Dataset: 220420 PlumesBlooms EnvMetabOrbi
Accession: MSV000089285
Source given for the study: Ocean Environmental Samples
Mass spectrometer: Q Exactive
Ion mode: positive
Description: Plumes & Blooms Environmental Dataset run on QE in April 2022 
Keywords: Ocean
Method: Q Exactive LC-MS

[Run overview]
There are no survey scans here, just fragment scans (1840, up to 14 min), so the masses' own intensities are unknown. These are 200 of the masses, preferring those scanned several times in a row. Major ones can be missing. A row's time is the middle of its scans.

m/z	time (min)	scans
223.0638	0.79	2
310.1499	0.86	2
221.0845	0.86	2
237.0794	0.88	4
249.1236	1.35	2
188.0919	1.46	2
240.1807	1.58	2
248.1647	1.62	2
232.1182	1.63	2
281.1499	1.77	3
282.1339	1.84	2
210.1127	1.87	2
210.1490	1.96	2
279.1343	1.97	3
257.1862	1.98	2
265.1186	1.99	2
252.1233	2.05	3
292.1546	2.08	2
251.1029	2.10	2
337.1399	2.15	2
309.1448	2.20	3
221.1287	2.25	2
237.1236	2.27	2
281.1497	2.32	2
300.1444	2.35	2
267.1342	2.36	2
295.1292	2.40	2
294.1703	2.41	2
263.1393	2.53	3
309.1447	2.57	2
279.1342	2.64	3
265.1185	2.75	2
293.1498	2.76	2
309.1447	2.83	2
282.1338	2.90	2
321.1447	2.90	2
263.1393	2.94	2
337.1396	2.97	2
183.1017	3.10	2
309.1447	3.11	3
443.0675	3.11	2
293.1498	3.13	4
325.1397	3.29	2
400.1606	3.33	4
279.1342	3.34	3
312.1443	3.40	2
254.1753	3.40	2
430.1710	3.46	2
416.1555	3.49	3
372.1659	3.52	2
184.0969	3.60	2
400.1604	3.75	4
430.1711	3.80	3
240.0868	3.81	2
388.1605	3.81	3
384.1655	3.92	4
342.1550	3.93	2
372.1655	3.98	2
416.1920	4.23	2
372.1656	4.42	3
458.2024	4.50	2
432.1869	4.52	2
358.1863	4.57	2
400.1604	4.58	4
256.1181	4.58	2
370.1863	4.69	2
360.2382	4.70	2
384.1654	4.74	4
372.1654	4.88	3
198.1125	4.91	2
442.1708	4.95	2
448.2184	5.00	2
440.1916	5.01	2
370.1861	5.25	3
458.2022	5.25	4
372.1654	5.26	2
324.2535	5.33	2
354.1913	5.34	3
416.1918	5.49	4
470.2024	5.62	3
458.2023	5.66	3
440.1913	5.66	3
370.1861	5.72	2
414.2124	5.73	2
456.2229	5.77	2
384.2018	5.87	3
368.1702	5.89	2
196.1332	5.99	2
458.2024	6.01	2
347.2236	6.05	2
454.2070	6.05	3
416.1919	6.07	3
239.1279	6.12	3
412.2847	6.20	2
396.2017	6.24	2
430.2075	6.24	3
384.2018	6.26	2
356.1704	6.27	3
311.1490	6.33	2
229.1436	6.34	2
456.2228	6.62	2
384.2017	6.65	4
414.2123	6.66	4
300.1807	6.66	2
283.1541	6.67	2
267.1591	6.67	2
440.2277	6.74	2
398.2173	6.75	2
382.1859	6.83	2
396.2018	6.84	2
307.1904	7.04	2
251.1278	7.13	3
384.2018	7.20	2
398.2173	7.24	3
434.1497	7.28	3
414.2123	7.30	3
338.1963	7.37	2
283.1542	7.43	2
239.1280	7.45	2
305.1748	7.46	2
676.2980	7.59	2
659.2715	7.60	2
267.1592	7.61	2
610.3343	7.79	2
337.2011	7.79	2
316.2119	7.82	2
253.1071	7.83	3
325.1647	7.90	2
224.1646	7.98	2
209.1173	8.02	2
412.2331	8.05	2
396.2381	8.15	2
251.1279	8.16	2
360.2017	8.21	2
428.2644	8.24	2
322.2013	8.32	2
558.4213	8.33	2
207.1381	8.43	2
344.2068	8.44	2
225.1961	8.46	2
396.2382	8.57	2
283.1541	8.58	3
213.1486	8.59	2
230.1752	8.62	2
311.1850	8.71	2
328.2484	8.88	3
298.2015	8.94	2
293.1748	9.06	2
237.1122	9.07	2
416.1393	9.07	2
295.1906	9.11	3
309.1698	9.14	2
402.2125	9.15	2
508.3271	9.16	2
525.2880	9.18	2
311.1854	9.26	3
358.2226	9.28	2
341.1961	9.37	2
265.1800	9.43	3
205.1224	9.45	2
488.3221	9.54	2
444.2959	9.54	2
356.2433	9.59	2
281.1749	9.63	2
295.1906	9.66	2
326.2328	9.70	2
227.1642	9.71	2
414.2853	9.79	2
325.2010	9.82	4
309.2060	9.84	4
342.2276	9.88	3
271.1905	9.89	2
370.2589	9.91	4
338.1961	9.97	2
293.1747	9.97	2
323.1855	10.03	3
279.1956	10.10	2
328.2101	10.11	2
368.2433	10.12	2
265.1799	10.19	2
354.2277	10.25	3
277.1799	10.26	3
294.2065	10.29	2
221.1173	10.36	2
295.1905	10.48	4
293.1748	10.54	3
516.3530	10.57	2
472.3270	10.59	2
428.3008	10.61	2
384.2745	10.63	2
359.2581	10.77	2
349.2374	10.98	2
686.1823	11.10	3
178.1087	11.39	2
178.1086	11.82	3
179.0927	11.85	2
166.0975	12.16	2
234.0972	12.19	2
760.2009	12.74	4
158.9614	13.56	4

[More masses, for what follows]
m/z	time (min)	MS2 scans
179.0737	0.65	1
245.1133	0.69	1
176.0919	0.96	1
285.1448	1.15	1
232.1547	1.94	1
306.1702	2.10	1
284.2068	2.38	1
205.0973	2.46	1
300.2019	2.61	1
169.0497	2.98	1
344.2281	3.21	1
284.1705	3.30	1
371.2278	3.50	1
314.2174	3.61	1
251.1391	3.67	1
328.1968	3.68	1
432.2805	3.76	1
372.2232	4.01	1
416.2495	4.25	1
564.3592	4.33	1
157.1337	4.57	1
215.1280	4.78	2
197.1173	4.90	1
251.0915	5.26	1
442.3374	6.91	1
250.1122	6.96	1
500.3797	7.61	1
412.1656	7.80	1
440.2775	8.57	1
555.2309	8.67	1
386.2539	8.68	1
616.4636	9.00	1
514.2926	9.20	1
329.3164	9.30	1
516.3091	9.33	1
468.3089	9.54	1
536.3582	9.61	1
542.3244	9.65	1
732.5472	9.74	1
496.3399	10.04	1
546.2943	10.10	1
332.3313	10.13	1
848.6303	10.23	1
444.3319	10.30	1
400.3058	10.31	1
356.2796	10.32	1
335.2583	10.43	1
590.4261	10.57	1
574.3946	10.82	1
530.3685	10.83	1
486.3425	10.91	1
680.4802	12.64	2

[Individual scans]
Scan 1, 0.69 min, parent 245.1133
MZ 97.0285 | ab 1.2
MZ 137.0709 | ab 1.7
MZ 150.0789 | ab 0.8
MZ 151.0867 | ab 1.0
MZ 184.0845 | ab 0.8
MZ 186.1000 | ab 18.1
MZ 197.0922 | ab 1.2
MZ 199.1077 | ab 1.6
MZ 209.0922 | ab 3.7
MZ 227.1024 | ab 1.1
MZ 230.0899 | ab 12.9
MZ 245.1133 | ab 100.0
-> Likely Palythine, COC1=C(NCC(=O)O)CC(O)(CO)CC1=N (C10H16N2O5, [M+H]+).
Peaks: m/z 97.0285 C5H5O2+ | m/z 137.0709 C7H9N2O+ | m/z 151.0867 C8H11N2O+ loss of C2H6O4 | m/z 197.0922 C9H13N2O3+ loss of CH4O2 | m/z 199.1077 C9H15N2O3+ loss of CH2O2 | m/z 209.0922 C10H13N2O3+ loss of 2 H2O | m/z 227.1024 C10H15N2O4+ loss of H2O | m/z 230.0899 C9H14N2O5+• | m/z 245.1133 C10H17N2O5+ (precursor)
Possible structures for C10H16N2O5 [M+H]+ (probability): Palythine, COC1=C(NCC(=O)O)CC(O)(CO)CC1=N, p=0.79 | something else, p=0.21

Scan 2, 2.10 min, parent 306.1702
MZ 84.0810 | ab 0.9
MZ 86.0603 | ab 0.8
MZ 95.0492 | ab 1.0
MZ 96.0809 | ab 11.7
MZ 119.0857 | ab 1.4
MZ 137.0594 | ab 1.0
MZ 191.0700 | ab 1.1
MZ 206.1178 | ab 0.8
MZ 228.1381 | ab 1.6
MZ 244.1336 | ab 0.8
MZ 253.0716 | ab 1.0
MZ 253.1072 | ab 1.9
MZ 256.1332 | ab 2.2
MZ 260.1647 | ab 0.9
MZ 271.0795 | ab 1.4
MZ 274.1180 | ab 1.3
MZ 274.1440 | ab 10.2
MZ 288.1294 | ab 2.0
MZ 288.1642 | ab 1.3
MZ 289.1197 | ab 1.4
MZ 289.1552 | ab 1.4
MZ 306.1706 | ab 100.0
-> Tentatively COC1CC=C2CCN3CCCC4(O)COC(=O)C=C4C23C1 or a related isomer (C17H23NO4, [M+H]+).
Peaks: m/z 84.0810 C5H10N+ | m/z 86.0603 C4H8NO+ | m/z 95.0492 C6H7O+ | m/z 96.0809 C6H10N+ | m/z 119.0857 C9H11+ | m/z 137.0594 C8H9O2+ | m/z 191.0700 C11H11O3+ | m/z 206.1178 C12H16NO2+ | m/z 228.1381 C15H18NO+ loss of C2H6O3 | m/z 244.1336 C15H18NO2+ loss of C2H6O2 | m/z 256.1332 C16H18NO2+ | m/z 260.1647 C16H22NO2+ loss of CH2O2 | m/z 274.1440 C16H20NO3+ loss of CH4O | m/z 306.1706 C17H24NO4+ (precursor)
Possible structures for C17H23NO4 [M+H]+ (probability): COC1CC=C2CCN3CCCC4(O)COC(=O)C=C4C23C1, p=0.18 | something else, p=0.82

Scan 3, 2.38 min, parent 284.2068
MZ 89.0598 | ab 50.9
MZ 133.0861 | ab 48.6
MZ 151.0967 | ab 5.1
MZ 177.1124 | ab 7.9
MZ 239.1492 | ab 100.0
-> Tentatively 3,6,9,12,15-Pentaoxaheptadecan-1-ol, CCOCCOCCOCCOCCOCCO (C12H26O6, [M+NH4]+). Class: Organooxygen compounds.
Peaks: m/z 89.0598 C4H9O2+ | m/z 133.0861 C6H13O3+ | m/z 151.0967 C6H15O4+ | m/z 239.1492 C10H23O6+ loss of C2H7N
Possible structures for C12H26O6 [M+NH4]+ (probability): 3,6,9,12,15-Pentaoxaheptadecan-1-ol, CCOCCOCCOCCOCCOCCO, p=0.55 | something else, p=0.45

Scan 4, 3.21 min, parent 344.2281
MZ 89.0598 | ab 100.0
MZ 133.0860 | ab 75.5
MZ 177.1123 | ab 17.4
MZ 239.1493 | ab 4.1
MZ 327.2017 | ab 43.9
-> [M+NH4]+ of C14H30O8: heptaethylene glycol, OCCOCCOCCOCCOCCOCCOCCO.
Peaks: m/z 89.0598 C4H9O2+ (*CCOCCO) | m/z 133.0860 C6H13O3+ (*CCOCCOCCO) | m/z 177.1123 C8H17O4+ (*CCOCCOCCOCCO) | m/z 239.1493 C10H23O6+ (*OCCOCCOCCOCCOCCO) | m/z 327.2017 C14H31O8+ loss of NH3
Possible structures for C14H30O8 [M+NH4]+ (probability): heptaethylene glycol, OCCOCCOCCOCCOCCOCCOCCO, p=0.96 | something else, p=0.04

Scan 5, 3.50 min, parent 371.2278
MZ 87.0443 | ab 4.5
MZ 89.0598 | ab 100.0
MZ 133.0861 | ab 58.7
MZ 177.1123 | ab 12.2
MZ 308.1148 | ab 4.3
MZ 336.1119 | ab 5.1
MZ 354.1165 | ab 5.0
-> Tentatively Octaethylene glycol, OCCOCCOCCOCCOCCOCCOCCOCCO (C16H34O9, [M+H]+).
Peaks: m/z 87.0443 C4H7O2+ | m/z 89.0598 C4H9O2+ | m/z 133.0861 C6H13O3+ | m/z 177.1123 C8H17O4+
Possible structures for C16H34O9 [M+H]+ (probability): Octaethylene glycol, OCCOCCOCCOCCOCCOCCOCCOCCO, p=0.64 | something else, p=0.36

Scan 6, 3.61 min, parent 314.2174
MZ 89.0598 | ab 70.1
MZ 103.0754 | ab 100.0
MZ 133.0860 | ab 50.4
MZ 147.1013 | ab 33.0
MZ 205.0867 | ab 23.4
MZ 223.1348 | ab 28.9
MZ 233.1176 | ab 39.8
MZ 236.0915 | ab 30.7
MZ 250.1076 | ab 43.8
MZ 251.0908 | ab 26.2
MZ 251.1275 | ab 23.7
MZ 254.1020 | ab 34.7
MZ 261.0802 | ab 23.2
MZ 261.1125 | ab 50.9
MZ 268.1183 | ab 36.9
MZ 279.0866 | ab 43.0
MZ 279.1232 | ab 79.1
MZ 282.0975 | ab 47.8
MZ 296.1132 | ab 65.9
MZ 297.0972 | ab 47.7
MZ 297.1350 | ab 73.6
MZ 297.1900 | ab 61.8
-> Tentatively hexaethylene glycol monomethyl ether, COCCOCCOCCOCCOCCOCCO (C13H28O7, [M+NH4]+). Much of the strong signal is not assigned to this ion.

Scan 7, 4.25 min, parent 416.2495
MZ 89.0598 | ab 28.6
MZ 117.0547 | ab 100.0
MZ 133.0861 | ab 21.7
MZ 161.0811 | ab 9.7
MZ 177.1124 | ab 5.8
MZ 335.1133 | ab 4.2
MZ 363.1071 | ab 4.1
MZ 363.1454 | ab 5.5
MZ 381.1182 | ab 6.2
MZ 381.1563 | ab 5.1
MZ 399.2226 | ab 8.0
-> Tentatively COC(=O)COCCOCCOCCOCCOCCOCCOCCO or a related isomer (C17H34O10, [M+NH4]+). Class: Carboxylic acids and derivatives.
Peaks: m/z 89.0598 C4H9O2+ | m/z 117.0547 C5H9O3+ | m/z 133.0861 C6H13O3+ | m/z 161.0811 C7H13O4+ | m/z 177.1124 C8H17O4+ | m/z 399.2226 C17H35O10+ loss of NH3
Possible structures for C17H34O10 [M+NH4]+ (probability): COC(=O)COCCOCCOCCOCCOCCOCCOCCO, p=0.38 | something else, p=0.62

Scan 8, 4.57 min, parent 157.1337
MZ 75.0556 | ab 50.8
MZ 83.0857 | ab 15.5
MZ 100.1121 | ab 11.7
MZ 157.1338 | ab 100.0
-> Tentatively 1-cyclohexyl-3-methylurea, CNC(=O)NC1CCCCC1 (C8H16N2O, [M+H]+).
Peaks: m/z 75.0556 C2H7N2O+ loss of C6H10 | m/z 83.0857 C6H11+ loss of C2H6N2O | m/z 100.1121 C6H14N+ loss of C2H3NO | m/z 157.1338 C8H17N2O+ (precursor)
Possible structures for C8H16N2O [M+H]+ (probability): 1-cyclohexyl-3-methylurea, CNC(=O)NC1CCCCC1, p=0.61 | something else, p=0.39

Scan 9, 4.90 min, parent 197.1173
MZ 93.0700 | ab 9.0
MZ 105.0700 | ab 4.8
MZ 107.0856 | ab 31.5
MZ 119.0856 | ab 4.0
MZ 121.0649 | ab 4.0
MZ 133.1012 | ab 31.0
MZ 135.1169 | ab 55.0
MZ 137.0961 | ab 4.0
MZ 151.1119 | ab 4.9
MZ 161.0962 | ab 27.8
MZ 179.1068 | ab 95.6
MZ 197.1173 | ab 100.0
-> C11H16O3, seen as [M+H]+. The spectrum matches Loliolide, CC1(C)CC(O)CC2(C)OC(=O)C=C12 (MSI level 2).
Peaks: m/z 93.0700 C7H9+ | m/z 105.0700 C8H9+ loss of C3H8O3 | m/z 107.0856 C8H11+ loss of C3H6O3 | m/z 119.0856 C9H11+ loss of C2H6O3 | m/z 121.0649 C8H9O+ loss of C3H8O2 | m/z 133.1012 C10H13+ loss of CH2O2 + H2O | m/z 135.1169 C10H15+ loss of CH2O3 | m/z 137.0961 C9H13O+ loss of C2H4O2 | m/z 151.1119 C10H15O+ loss of CH2O2 | m/z 161.0962 C11H13O+ loss of 2 H2O | m/z 179.1068 C11H15O2+ loss of H2O | m/z 197.1173 C11H17O3+ (precursor)

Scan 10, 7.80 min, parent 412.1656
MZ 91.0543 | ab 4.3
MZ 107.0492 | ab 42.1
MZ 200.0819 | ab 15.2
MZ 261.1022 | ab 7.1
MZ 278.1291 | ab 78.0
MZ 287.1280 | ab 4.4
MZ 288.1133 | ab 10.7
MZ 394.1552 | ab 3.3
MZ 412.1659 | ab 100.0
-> Putatively Coelenteramide (C25H21N3O3, [M+H]+): OC(Cc1ccc(O)cc1)=Nc1ncc(-c2ccc(O)cc2)nc1Cc1ccccc1.
Peaks: m/z 91.0543 C7H7+ benzyl/tropylium | m/z 107.0492 C7H7O+ hydroxybenzyl | m/z 200.0819 C11H10N3O+ | m/z 261.1022 C17H13N2O+ (*c1ncc(-c2ccc(O)cc2)nc1Cc1ccccc1) | m/z 278.1291 C17H16N3O+ | m/z 288.1133 C18H14N3O+ | m/z 394.1552 C25H20N3O2+ loss of H2O | m/z 412.1659 C25H22N3O3+ (precursor)

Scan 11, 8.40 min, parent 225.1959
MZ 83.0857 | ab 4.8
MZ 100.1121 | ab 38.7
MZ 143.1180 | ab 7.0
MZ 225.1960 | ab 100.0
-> [M+H]+ of C13H24N2O: Dicyclohexylurea, O=C(NC1CCCCC1)NC1CCCCC1. Class: Organic carbonic acids and derivatives.
Peaks: m/z 83.0857 C6H11+ (*C1CCCCC1) | m/z 100.1121 C6H14N+ (*NC1CCCCC1) | m/z 143.1180 C7H15N2O+ (*NC(=O)NC1CCCCC1) | m/z 225.1960 C13H25N2O+ (precursor)
Possible structures for C13H24N2O [M+H]+ (probability): Dicyclohexylurea, O=C(NC1CCCCC1)NC1CCCCC1, p=0.98 | something else, p=0.02

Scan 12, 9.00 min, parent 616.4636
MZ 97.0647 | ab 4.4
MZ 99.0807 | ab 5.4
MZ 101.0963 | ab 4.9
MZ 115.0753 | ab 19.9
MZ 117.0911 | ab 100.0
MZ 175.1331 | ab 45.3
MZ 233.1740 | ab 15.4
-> PPG (10), CC(O)COC(C)COC(C)COC(C)COC(C)COC(C)COC(C)COC(C)COC(C)COC(C)CO or a close isomer (C30H62O11, [M+NH4]+). Class: Organooxygen compounds.
Peaks: m/z 97.0647 C6H9O+ | m/z 99.0807 C6H11O+ | m/z 101.0963 C6H13O+ | m/z 115.0753 C6H11O2+ | m/z 117.0911 C6H13O2+ | m/z 175.1331 C9H19O3+ | m/z 233.1740 C12H25O4+
Possible structures for C30H62O11 [M+NH4]+ (probability): PPG (10), CC(O)COC(C)COC(C)COC(C)COC(C)COC(C)COC(C)COC(C)COC(C)COC(C)CO, p=0.47 | CC(O)COC(C)COC(C)COC(C)COC(C)COCC(C)OCC(C)OCC(C)OCC(C)OCC(C)O, p=0.10 | something else, p=0.43

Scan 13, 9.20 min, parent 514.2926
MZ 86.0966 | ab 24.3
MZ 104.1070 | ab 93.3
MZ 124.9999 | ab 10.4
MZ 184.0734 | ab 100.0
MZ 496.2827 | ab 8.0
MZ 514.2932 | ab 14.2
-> Level 3: LPC 18:5 | C26H44NO7P | [M+H]+.
Peaks: m/z 86.0966 C5H12N+ | m/z 104.1070 C5H14NO+ | m/z 124.9999 C2H6O4P+ | m/z 184.0734 C5H15NO4P+ | m/z 496.2827 C26H43NO6P+ loss of H2O | m/z 514.2932 C26H45NO7P+ (precursor)

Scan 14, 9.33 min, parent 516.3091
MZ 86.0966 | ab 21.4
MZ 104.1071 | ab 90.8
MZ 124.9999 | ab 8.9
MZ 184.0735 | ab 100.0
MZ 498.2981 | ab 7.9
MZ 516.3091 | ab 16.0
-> Level 3: LPC 18:4 | C26H46NO7P | [M+H]+. Double-bond position and branching are not determined.
Peaks: m/z 86.0966 C5H12N+ | m/z 104.1071 C5H14NO+ | m/z 124.9999 C2H6O4P+ | m/z 184.0735 C5H15NO4P+ | m/z 498.2981 C26H45NO6P+ loss of H2O | m/z 516.3091 C26H47NO7P+ (precursor)

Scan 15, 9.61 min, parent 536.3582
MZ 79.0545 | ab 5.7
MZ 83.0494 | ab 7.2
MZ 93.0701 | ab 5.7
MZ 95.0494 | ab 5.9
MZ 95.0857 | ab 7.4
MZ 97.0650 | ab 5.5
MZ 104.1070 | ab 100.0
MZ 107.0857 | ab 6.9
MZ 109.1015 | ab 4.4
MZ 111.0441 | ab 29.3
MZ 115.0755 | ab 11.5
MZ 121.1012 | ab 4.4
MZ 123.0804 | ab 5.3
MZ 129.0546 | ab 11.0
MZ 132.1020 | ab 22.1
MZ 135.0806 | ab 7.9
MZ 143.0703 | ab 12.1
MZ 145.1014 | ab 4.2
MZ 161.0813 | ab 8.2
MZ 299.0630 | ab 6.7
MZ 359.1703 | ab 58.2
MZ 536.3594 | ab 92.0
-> [M+H]+ of C30H49NO7; probably LDGCC 20:5, CCC=CCC=CCC=CCC=CCC=CCCCC(=O)OCC(O)COC(OCC[N+](C)(C)C)C(=O)[O-] or a near isomer.
Peaks: m/z 79.0545 C6H7+ | m/z 83.0494 C5H7O+ | m/z 93.0701 C7H9+ | m/z 95.0494 C6H7O+ | m/z 95.0857 C7H11+ | m/z 97.0650 C6H9O+ | m/z 104.1070 C5H14NO+ | m/z 107.0857 C8H11+ | m/z 109.1015 C8H13+ | m/z 111.0441 C6H7O2+ | m/z 115.0755 C6H11O2+ | m/z 121.1012 C9H13+ | m/z 123.0804 C8H11O+ | m/z 129.0546 C6H9O3+ | m/z 132.1020 C6H14NO2+ | m/z 135.0806 C9H11O+ | m/z 143.0703 C7H11O3+ | m/z 145.1014 C11H13+ | m/z 161.0813 C7H13O4+ | m/z 536.3594 C30H50NO7+ (precursor)
Possible structures for C30H49NO7 [M+H]+ (probability): LDGCC 20:5, CCC=CCC=CCC=CCC=CCC=CCCCC(=O)OCC(O)COC(OCC[N+](C)(C)C)C(=O)[O-], p=0.23 | something else, p=0.77

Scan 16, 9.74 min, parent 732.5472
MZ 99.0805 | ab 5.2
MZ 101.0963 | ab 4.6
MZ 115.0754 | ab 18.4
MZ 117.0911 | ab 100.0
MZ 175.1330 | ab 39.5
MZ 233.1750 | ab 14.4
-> Likely PPG (12), CC(O)COC(C)COC(C)COC(C)COC(C)COC(C)COC(C)COC(C)COC(C)COC(C)COC(C)COC(C)CO (C36H74O13, [M+NH4]+).
Peaks: m/z 99.0805 C6H11O+ | m/z 101.0963 C6H13O+ | m/z 115.0754 C6H11O2+ | m/z 117.0911 C6H13O2+ | m/z 175.1330 C9H19O3+ | m/z 233.1750 C12H25O4+
Possible structures for C36H74O13 [M+NH4]+ (probability): PPG (12), CC(O)COC(C)COC(C)COC(C)COC(C)COC(C)COC(C)COC(C)COC(C)COC(C)COC(C)COC(C)CO, p=0.89 | something else, p=0.11

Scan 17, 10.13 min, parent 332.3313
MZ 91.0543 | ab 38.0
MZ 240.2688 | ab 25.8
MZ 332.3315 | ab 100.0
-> Benzyl-dimethyl-tetradecylammonium, CCCCCCCCCCCCCC[N+](C)(C)Cc1ccccc1 or a close isomer (C23H42N, [M]+). Class: Benzene and substituted derivatives.
Peaks: m/z 91.0543 C7H7+ | m/z 240.2688 C16H34N+ loss of C7H8 | m/z 332.3315 C23H42N+ (precursor)

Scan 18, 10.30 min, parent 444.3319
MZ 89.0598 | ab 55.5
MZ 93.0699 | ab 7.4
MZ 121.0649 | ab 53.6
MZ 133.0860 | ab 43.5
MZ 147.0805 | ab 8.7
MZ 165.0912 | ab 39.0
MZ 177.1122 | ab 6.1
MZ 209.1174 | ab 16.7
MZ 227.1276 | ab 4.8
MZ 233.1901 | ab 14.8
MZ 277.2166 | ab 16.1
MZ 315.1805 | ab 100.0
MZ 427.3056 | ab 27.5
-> Likely CC(C)(C)CC(C)(C)c1ccc(OCCOCCOCCOCCOCCO)cc1 (C24H42O6, [M+NH4]+). Class: Benzene and substituted derivatives.
Peaks: m/z 93.0699 C7H9+ | m/z 121.0649 C8H9O+ | m/z 147.0805 C10H11O+ | m/z 165.0912 C10H13O2+ | m/z 209.1174 C12H17O3+ | m/z 227.1276 C12H19O4+ | m/z 233.1901 C16H25O+ (*CCOc1ccc(C(C)(C)CC(C)(C)C)cc1) | m/z 315.1805 C16H27O6+ (*c1ccc(OCCOCCOCCOCCOCCO)cc1) | m/z 427.3056 C24H43O6+ loss of NH3
Possible structures for C24H42O6 [M+NH4]+ (probability): CC(C)(C)CC(C)(C)c1ccc(OCCOCCOCCOCCOCCO)cc1, p=0.76 | something else, p=0.24

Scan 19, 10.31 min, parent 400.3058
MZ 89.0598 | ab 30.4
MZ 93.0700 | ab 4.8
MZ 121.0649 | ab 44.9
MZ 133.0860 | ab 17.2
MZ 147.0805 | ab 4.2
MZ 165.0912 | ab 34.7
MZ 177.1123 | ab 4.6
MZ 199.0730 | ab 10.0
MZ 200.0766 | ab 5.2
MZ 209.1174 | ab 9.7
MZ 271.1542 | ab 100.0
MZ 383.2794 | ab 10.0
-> Tentatively Triton X-45(n=4), CC(C)(C)CC(C)(C)c1ccc(OCCOCCOCCOCCO)cc1 or a related isomer (C22H38O5, [M+NH4]+).
Peaks: m/z 93.0700 C7H9+ | m/z 121.0649 C8H9O+ | m/z 147.0805 C10H11O+ | m/z 165.0912 C10H13O2+ | m/z 209.1174 C12H17O3+ | m/z 271.1542 C14H23O5+ | m/z 383.2794 C22H39O5+ loss of NH3
Possible structures for C22H38O5 [M+NH4]+ (probability): Triton X-45(n=4), CC(C)(C)CC(C)(C)c1ccc(OCCOCCOCCOCCO)cc1, p=0.35 | something else, p=0.65

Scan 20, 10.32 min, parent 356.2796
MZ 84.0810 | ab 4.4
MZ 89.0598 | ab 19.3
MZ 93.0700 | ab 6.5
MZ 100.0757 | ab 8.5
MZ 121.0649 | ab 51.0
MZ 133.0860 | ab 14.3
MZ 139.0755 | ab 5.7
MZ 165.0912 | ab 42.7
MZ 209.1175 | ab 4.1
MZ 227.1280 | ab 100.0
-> Tentatively CC(C)(C)CC(C)(C)c1ccc(OCCOCCOCCO)cc1 (C20H34O4, [M+NH4]+).
Peaks: m/z 93.0700 C7H9+ | m/z 121.0649 C8H9O+ | m/z 139.0755 C8H11O2+ | m/z 165.0912 C10H13O2+ | m/z 227.1280 C12H19O4+
Possible structures for C20H34O4 [M+NH4]+ (probability): CC(C)(C)CC(C)(C)c1ccc(OCCOCCOCCO)cc1, p=0.62 | CCCCCC(C)(C)c1ccc(OCCOCCOCCO)cc1, p=0.06 | something else, p=0.32

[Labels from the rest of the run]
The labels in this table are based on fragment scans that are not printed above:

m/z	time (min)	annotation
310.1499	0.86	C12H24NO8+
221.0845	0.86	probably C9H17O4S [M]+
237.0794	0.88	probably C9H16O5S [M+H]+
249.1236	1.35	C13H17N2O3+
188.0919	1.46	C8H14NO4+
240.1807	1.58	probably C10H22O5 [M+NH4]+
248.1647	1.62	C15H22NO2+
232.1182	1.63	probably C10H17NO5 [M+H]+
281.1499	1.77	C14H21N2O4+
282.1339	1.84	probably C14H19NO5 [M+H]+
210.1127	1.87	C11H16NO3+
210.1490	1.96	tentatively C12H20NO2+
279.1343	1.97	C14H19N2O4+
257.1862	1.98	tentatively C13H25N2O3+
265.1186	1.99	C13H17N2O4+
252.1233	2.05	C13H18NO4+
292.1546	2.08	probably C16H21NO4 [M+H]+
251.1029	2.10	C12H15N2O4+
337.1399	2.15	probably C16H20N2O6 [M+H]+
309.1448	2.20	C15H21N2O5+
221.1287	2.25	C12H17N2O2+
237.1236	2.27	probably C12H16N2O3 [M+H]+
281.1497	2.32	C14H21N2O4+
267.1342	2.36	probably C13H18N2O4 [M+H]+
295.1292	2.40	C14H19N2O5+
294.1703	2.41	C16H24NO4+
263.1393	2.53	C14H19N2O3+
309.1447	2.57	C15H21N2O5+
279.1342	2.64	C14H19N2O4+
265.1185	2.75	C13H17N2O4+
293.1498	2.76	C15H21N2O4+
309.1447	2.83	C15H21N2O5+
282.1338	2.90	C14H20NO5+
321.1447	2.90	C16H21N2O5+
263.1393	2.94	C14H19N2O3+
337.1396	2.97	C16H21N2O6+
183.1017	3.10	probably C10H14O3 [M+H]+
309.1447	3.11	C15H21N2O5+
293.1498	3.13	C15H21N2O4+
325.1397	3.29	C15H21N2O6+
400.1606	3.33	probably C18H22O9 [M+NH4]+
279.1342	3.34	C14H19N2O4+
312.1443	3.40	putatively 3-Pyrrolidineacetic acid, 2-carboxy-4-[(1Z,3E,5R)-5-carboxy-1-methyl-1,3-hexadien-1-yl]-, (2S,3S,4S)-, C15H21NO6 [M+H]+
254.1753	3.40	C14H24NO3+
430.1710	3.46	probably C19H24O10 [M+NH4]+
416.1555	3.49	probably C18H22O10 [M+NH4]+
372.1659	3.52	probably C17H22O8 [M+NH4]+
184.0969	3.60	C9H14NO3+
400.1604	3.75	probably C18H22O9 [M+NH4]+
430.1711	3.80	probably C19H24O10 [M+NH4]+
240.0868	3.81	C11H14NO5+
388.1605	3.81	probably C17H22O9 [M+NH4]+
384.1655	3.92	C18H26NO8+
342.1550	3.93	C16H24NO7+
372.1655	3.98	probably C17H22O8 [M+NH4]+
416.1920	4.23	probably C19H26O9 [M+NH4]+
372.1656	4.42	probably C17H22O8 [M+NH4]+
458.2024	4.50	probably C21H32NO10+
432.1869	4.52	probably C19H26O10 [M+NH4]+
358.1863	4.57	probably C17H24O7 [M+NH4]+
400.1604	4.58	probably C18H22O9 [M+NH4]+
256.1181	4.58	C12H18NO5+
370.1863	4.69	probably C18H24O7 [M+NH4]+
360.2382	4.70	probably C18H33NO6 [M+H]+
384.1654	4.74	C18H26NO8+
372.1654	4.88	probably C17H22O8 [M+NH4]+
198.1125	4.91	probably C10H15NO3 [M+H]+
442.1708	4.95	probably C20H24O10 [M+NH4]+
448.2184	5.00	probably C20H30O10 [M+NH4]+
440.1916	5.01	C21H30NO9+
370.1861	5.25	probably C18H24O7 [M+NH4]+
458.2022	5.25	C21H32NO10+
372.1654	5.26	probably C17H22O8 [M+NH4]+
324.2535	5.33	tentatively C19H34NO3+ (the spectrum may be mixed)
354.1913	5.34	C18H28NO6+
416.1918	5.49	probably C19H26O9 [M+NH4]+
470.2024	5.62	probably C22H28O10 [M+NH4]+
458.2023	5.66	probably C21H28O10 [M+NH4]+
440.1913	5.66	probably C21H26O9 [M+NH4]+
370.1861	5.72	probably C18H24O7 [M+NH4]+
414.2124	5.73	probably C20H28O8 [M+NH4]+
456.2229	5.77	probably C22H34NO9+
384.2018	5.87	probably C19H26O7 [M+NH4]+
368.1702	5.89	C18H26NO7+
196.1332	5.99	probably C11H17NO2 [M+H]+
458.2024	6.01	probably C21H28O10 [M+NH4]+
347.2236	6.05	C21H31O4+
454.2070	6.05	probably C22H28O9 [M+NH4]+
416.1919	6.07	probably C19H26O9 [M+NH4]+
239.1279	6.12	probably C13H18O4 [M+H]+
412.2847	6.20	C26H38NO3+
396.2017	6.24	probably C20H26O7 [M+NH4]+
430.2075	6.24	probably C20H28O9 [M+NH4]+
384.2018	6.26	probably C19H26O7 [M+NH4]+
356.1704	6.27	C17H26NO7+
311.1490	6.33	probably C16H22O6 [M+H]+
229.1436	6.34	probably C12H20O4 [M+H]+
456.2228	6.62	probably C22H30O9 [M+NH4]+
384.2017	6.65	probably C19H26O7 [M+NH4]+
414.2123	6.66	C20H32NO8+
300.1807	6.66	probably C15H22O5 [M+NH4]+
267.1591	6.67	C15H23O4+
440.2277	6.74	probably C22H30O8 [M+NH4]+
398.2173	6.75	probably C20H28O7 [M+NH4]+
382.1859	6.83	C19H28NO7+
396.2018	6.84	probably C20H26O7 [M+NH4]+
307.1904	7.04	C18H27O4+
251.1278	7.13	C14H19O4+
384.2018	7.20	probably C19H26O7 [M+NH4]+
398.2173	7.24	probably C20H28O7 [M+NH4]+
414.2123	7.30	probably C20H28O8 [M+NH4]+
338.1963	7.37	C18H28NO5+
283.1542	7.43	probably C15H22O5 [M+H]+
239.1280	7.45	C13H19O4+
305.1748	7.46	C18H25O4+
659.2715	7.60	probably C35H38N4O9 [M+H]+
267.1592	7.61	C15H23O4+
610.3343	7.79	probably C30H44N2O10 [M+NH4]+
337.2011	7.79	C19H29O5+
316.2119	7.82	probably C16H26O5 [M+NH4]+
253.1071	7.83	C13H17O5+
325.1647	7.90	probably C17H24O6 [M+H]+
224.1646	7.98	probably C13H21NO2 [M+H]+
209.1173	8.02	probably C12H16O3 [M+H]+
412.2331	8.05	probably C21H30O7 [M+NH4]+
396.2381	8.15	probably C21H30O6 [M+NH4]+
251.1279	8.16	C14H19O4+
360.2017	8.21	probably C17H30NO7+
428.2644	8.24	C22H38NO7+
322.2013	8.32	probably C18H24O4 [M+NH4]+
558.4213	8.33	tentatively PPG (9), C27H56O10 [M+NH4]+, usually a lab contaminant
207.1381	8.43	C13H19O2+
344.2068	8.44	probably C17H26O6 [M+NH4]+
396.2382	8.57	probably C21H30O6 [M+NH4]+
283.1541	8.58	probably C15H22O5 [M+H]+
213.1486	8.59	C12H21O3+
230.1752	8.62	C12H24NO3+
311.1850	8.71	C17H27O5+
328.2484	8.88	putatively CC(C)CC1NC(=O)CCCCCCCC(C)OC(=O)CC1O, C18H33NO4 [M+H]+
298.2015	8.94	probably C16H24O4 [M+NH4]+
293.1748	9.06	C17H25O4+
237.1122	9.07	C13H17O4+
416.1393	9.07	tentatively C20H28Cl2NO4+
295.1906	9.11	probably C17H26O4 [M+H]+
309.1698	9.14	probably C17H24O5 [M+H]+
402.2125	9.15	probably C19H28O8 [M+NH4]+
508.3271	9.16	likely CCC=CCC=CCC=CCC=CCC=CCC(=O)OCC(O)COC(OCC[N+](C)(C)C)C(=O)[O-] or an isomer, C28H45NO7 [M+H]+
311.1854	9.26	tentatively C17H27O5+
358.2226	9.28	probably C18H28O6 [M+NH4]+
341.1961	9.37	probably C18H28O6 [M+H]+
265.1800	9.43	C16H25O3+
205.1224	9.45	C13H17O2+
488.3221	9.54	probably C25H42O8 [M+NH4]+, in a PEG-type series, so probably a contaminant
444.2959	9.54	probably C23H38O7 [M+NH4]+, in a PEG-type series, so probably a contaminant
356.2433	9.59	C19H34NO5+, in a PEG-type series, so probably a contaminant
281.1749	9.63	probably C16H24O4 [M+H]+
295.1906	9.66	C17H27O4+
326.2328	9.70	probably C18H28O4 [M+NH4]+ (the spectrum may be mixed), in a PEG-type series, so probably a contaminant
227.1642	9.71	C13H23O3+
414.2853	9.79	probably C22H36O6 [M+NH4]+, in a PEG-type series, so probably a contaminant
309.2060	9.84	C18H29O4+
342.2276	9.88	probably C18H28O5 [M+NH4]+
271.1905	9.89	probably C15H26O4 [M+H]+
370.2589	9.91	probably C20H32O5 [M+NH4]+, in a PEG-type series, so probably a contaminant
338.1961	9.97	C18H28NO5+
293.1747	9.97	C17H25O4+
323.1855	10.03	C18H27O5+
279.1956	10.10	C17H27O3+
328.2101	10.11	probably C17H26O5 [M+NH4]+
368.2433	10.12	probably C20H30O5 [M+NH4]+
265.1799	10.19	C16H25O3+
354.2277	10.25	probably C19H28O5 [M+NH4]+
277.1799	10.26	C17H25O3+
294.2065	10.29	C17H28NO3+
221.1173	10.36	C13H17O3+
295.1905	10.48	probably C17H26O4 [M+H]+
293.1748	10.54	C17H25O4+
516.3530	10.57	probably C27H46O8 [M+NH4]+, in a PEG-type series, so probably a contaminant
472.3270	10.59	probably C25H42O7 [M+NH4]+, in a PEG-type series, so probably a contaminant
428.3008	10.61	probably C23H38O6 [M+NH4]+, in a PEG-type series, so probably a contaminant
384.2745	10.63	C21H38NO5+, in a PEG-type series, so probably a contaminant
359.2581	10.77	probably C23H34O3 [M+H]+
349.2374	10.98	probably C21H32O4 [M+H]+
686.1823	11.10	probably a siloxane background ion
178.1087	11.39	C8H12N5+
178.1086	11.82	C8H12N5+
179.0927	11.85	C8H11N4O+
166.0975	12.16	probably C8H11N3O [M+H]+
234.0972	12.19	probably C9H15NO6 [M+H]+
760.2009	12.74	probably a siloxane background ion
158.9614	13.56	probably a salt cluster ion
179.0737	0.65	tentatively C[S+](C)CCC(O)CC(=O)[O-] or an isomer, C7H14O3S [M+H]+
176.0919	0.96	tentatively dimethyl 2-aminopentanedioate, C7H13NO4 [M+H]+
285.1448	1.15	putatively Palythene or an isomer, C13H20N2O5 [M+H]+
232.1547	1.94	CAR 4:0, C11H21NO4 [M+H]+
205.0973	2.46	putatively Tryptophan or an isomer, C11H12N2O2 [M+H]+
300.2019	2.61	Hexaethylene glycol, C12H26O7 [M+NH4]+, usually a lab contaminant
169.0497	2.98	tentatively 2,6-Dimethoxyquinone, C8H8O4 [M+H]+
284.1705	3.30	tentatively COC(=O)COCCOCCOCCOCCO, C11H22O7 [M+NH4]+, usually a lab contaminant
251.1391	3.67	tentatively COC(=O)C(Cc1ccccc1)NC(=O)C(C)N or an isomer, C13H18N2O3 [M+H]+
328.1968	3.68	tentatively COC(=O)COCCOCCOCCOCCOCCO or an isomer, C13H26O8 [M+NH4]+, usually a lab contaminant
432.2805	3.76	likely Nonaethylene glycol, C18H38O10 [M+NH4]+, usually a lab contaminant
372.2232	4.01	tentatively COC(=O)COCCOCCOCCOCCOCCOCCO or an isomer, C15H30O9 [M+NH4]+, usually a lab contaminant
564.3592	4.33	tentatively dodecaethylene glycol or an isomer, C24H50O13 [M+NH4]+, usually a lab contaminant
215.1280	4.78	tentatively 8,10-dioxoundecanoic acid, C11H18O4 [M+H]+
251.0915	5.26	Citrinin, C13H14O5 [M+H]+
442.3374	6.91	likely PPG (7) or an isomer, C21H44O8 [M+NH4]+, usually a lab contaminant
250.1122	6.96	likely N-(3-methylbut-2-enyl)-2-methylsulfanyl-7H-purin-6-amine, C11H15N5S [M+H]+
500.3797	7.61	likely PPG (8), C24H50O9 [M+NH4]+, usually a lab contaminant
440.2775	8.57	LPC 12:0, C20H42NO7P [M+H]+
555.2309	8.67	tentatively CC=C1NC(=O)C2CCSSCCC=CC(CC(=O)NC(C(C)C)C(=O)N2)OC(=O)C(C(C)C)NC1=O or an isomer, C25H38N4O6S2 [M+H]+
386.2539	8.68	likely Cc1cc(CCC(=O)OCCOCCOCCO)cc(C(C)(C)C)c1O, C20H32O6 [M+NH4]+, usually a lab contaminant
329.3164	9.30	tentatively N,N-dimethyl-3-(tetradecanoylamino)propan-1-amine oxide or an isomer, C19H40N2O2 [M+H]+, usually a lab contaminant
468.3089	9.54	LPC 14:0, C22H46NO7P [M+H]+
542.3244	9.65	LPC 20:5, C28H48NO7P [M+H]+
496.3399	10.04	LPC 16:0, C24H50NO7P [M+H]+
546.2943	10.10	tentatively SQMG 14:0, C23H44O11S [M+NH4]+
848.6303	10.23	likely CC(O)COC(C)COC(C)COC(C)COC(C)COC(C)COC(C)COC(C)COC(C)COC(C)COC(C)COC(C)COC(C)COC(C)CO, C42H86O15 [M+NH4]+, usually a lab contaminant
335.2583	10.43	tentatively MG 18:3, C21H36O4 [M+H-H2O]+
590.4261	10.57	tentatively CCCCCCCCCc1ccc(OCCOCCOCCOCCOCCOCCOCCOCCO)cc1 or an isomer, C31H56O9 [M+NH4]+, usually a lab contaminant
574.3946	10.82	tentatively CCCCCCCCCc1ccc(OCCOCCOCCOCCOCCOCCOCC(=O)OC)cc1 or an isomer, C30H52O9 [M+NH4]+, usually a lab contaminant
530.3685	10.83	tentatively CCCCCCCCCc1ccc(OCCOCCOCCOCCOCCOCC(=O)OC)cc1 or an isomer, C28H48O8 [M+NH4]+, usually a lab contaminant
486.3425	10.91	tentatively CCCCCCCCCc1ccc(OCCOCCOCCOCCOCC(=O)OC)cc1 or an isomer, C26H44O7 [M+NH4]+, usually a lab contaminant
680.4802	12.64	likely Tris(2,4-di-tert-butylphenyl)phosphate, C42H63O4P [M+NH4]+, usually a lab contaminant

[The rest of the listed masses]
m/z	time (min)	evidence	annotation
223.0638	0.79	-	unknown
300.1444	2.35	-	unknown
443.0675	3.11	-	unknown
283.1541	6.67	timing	probably [M+H]+ of the molecule that gives 300.1807 (C15H22O5)
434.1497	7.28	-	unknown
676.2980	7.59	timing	probably [M+NH4]+ of the molecule that gives 659.2715 (C35H38N4O9)
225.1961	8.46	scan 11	Dicyclohexylurea, C13H24N2O [M+H]+, usually a lab contaminant
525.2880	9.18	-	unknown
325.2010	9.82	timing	probably [M+H]+ of the molecule that gives 342.2276 (C18H28O5)
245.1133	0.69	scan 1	likely Palythine, C10H16N2O5 [M+H]+
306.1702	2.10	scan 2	tentatively COC1CC=C2CCN3CCCC4(O)COC(=O)C=C4C23C1 or an isomer, C17H23NO4 [M+H]+
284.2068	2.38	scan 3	tentatively 3,6,9,12,15-Pentaoxaheptadecan-1-ol, C12H26O6 [M+NH4]+, usually a lab contaminant
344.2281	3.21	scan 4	heptaethylene glycol, C14H30O8 [M+NH4]+, usually a lab contaminant
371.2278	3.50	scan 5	tentatively Octaethylene glycol, C16H34O9 [M+H]+, usually a lab contaminant
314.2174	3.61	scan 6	tentatively hexaethylene glycol monomethyl ether, C13H28O7 [M+NH4]+ (the spectrum may be mixed), usually a lab contaminant
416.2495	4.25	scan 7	tentatively COC(=O)COCCOCCOCCOCCOCCOCCOCCO or an isomer, C17H34O10 [M+NH4]+, usually a lab contaminant
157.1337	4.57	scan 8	tentatively 1-cyclohexyl-3-methylurea, C8H16N2O [M+H]+, usually a lab contaminant
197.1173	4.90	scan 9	putatively Loliolide, C11H16O3 [M+H]+
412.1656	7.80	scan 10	putatively Coelenteramide, C25H21N3O3 [M+H]+
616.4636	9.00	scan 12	PPG (10) or an isomer, C30H62O11 [M+NH4]+, usually a lab contaminant
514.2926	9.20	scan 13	LPC 18:5, C26H44NO7P [M+H]+
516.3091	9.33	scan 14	LPC 18:4, C26H46NO7P [M+H]+
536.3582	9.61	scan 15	likely LDGCC 20:5 or an isomer, C30H49NO7 [M+H]+
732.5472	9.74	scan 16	likely PPG (12), C36H74O13 [M+NH4]+, usually a lab contaminant
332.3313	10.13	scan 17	Benzyl-dimethyl-tetradecylammonium or an isomer, C23H42N [M]+, usually a lab contaminant
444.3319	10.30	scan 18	likely CC(C)(C)CC(C)(C)c1ccc(OCCOCCOCCOCCOCCO)cc1, C24H42O6 [M+NH4]+, usually a lab contaminant
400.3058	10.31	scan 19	tentatively Triton X-45(n=4) or an isomer, C22H38O5 [M+NH4]+, usually a lab contaminant
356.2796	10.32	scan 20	tentatively CC(C)(C)CC(C)(C)c1ccc(OCCOCCOCCO)cc1, C20H34O4 [M+NH4]+, usually a lab contaminant

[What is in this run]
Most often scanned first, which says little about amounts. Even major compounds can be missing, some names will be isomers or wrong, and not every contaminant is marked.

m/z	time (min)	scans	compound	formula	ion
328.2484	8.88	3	putatively CC(C)CC1NC(=O)CCCCCCCC(C)OC(=O)CC1O	C18H33NO4	[M+H]+
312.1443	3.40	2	putatively 3-Pyrrolidineacetic acid, 2-carboxy-4-[(1Z,3E,5R)-5-carboxy-1-methyl-1,3-hexadien-1-yl]-, (2S,3S,4S)-	C15H21NO6	[M+H]+
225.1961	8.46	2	Dicyclohexylurea, usually a lab contaminant	C13H24N2O	[M+H]+
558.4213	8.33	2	tentatively PPG (9), usually a lab contaminant	C27H56O10	[M+NH4]+
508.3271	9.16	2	likely CCC=CCC=CCC=CCC=CCC=CCC(=O)OCC(O)COC(OCC[N+](C)(C)C)C(=O)[O-] or an isomer	C28H45NO7	[M+H]+
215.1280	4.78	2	tentatively 8,10-dioxoundecanoic acid	C11H18O4	[M+H]+
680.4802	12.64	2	likely Tris(2,4-di-tert-butylphenyl)phosphate, usually a lab contaminant	C42H63O4P	[M+NH4]+
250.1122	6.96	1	likely N-(3-methylbut-2-enyl)-2-methylsulfanyl-7H-purin-6-amine	C11H15N5S	[M+H]+
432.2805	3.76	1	likely Nonaethylene glycol, usually a lab contaminant	C18H38O10	[M+NH4]+
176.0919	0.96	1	tentatively dimethyl 2-aminopentanedioate	C7H13NO4	[M+H]+
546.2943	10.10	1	tentatively SQMG 14:0	C23H44O11S	[M+NH4]+
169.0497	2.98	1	tentatively 2,6-Dimethoxyquinone	C8H8O4	[M+H]+
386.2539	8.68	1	likely Cc1cc(CCC(=O)OCCOCCOCCO)cc(C(C)(C)C)c1O, usually a lab contaminant	C20H32O6	[M+NH4]+
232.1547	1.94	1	CAR 4:0	C11H21NO4	[M+H]+
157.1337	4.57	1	tentatively 1-cyclohexyl-3-methylurea, usually a lab contaminant	C8H16N2O	[M+H]+
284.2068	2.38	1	tentatively 3,6,9,12,15-Pentaoxaheptadecan-1-ol, usually a lab contaminant	C12H26O6	[M+NH4]+
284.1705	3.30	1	tentatively COC(=O)COCCOCCOCCOCCO, usually a lab contaminant	C11H22O7	[M+NH4]+
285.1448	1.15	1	putatively Palythene or an isomer	C13H20N2O5	[M+H]+
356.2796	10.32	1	tentatively CC(C)(C)CC(C)(C)c1ccc(OCCOCCOCCO)cc1, usually a lab contaminant	C20H34O4	[M+NH4]+
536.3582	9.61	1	likely LDGCC 20:5 or an isomer	C30H49NO7	[M+H]+
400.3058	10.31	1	tentatively Triton X-45(n=4) or an isomer, usually a lab contaminant	C22H38O5	[M+NH4]+
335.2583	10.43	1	tentatively MG 18:3	C21H36O4	[M+H-H2O]+
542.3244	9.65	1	LPC 20:5	C28H48NO7P	[M+H]+
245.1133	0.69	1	likely Palythine	C10H16N2O5	[M+H]+
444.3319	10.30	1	likely CC(C)(C)CC(C)(C)c1ccc(OCCOCCOCCOCCOCCO)cc1, usually a lab contaminant	C24H42O6	[M+NH4]+
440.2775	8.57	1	LPC 12:0	C20H42NO7P	[M+H]+
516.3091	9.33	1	LPC 18:4	C26H46NO7P	[M+H]+
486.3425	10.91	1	tentatively CCCCCCCCCc1ccc(OCCOCCOCCOCCOCC(=O)OC)cc1 or an isomer, usually a lab contaminant	C26H44O7	[M+NH4]+
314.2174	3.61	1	tentatively hexaethylene glycol monomethyl ether (the spectrum may be mixed), usually a lab contaminant	C13H28O7	[M+NH4]+
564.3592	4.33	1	tentatively dodecaethylene glycol or an isomer, usually a lab contaminant	C24H50O13	[M+NH4]+
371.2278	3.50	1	tentatively Octaethylene glycol, usually a lab contaminant	C16H34O9	[M+H]+
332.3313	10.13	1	Benzyl-dimethyl-tetradecylammonium or an isomer, usually a lab contaminant	C23H42N	[M]+
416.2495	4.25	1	tentatively COC(=O)COCCOCCOCCOCCOCCOCCOCCO or an isomer, usually a lab contaminant	C17H34O10	[M+NH4]+
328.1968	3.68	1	tentatively COC(=O)COCCOCCOCCOCCOCCO or an isomer, usually a lab contaminant	C13H26O8	[M+NH4]+
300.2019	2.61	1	Hexaethylene glycol, usually a lab contaminant	C12H26O7	[M+NH4]+
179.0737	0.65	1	tentatively C[S+](C)CCC(O)CC(=O)[O-] or an isomer	C7H14O3S	[M+H]+
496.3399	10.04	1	LPC 16:0	C24H50NO7P	[M+H]+
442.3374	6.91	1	likely PPG (7) or an isomer, usually a lab contaminant	C21H44O8	[M+NH4]+
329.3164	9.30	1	tentatively N,N-dimethyl-3-(tetradecanoylamino)propan-1-amine oxide or an isomer, usually a lab contaminant	C19H40N2O2	[M+H]+
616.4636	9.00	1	PPG (10) or an isomer, usually a lab contaminant	C30H62O11	[M+NH4]+
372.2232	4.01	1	tentatively COC(=O)COCCOCCOCCOCCOCCOCCO or an isomer, usually a lab contaminant	C15H30O9	[M+NH4]+
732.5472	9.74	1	likely PPG (12), usually a lab contaminant	C36H74O13	[M+NH4]+
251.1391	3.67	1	tentatively COC(=O)C(Cc1ccccc1)NC(=O)C(C)N or an isomer	C13H18N2O3	[M+H]+
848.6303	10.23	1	likely CC(O)COC(C)COC(C)COC(C)COC(C)COC(C)COC(C)COC(C)COC(C)COC(C)COC(C)COC(C)COC(C)COC(C)CO, usually a lab contaminant	C42H86O15	[M+NH4]+
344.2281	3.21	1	heptaethylene glycol, usually a lab contaminant	C14H30O8	[M+NH4]+
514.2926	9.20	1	LPC 18:5	C26H44NO7P	[M+H]+
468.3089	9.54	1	LPC 14:0	C22H46NO7P	[M+H]+
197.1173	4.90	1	putatively Loliolide	C11H16O3	[M+H]+
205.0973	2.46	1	putatively Tryptophan or an isomer	C11H12N2O2	[M+H]+
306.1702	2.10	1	tentatively COC1CC=C2CCN3CCCC4(O)COC(=O)C=C4C23C1 or an isomer	C17H23NO4	[M+H]+
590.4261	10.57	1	tentatively CCCCCCCCCc1ccc(OCCOCCOCCOCCOCCOCCOCCOCCO)cc1 or an isomer, usually a lab contaminant	C31H56O9	[M+NH4]+
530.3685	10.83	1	tentatively CCCCCCCCCc1ccc(OCCOCCOCCOCCOCCOCC(=O)OC)cc1 or an isomer, usually a lab contaminant	C28H48O8	[M+NH4]+
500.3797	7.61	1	likely PPG (8), usually a lab contaminant	C24H50O9	[M+NH4]+
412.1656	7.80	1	putatively Coelenteramide	C25H21N3O3	[M+H]+
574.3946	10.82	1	tentatively CCCCCCCCCc1ccc(OCCOCCOCCOCCOCCOCCOCC(=O)OC)cc1 or an isomer, usually a lab contaminant	C30H52O9	[M+NH4]+
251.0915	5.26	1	Citrinin	C13H14O5	[M+H]+
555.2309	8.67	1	tentatively CC=C1NC(=O)C2CCSSCCC=CC(CC(=O)NC(C(C)C)C(=O)N2)OC(=O)C(C(C)C)NC1=O or an isomer	C25H38N4O6S2	[M+H]+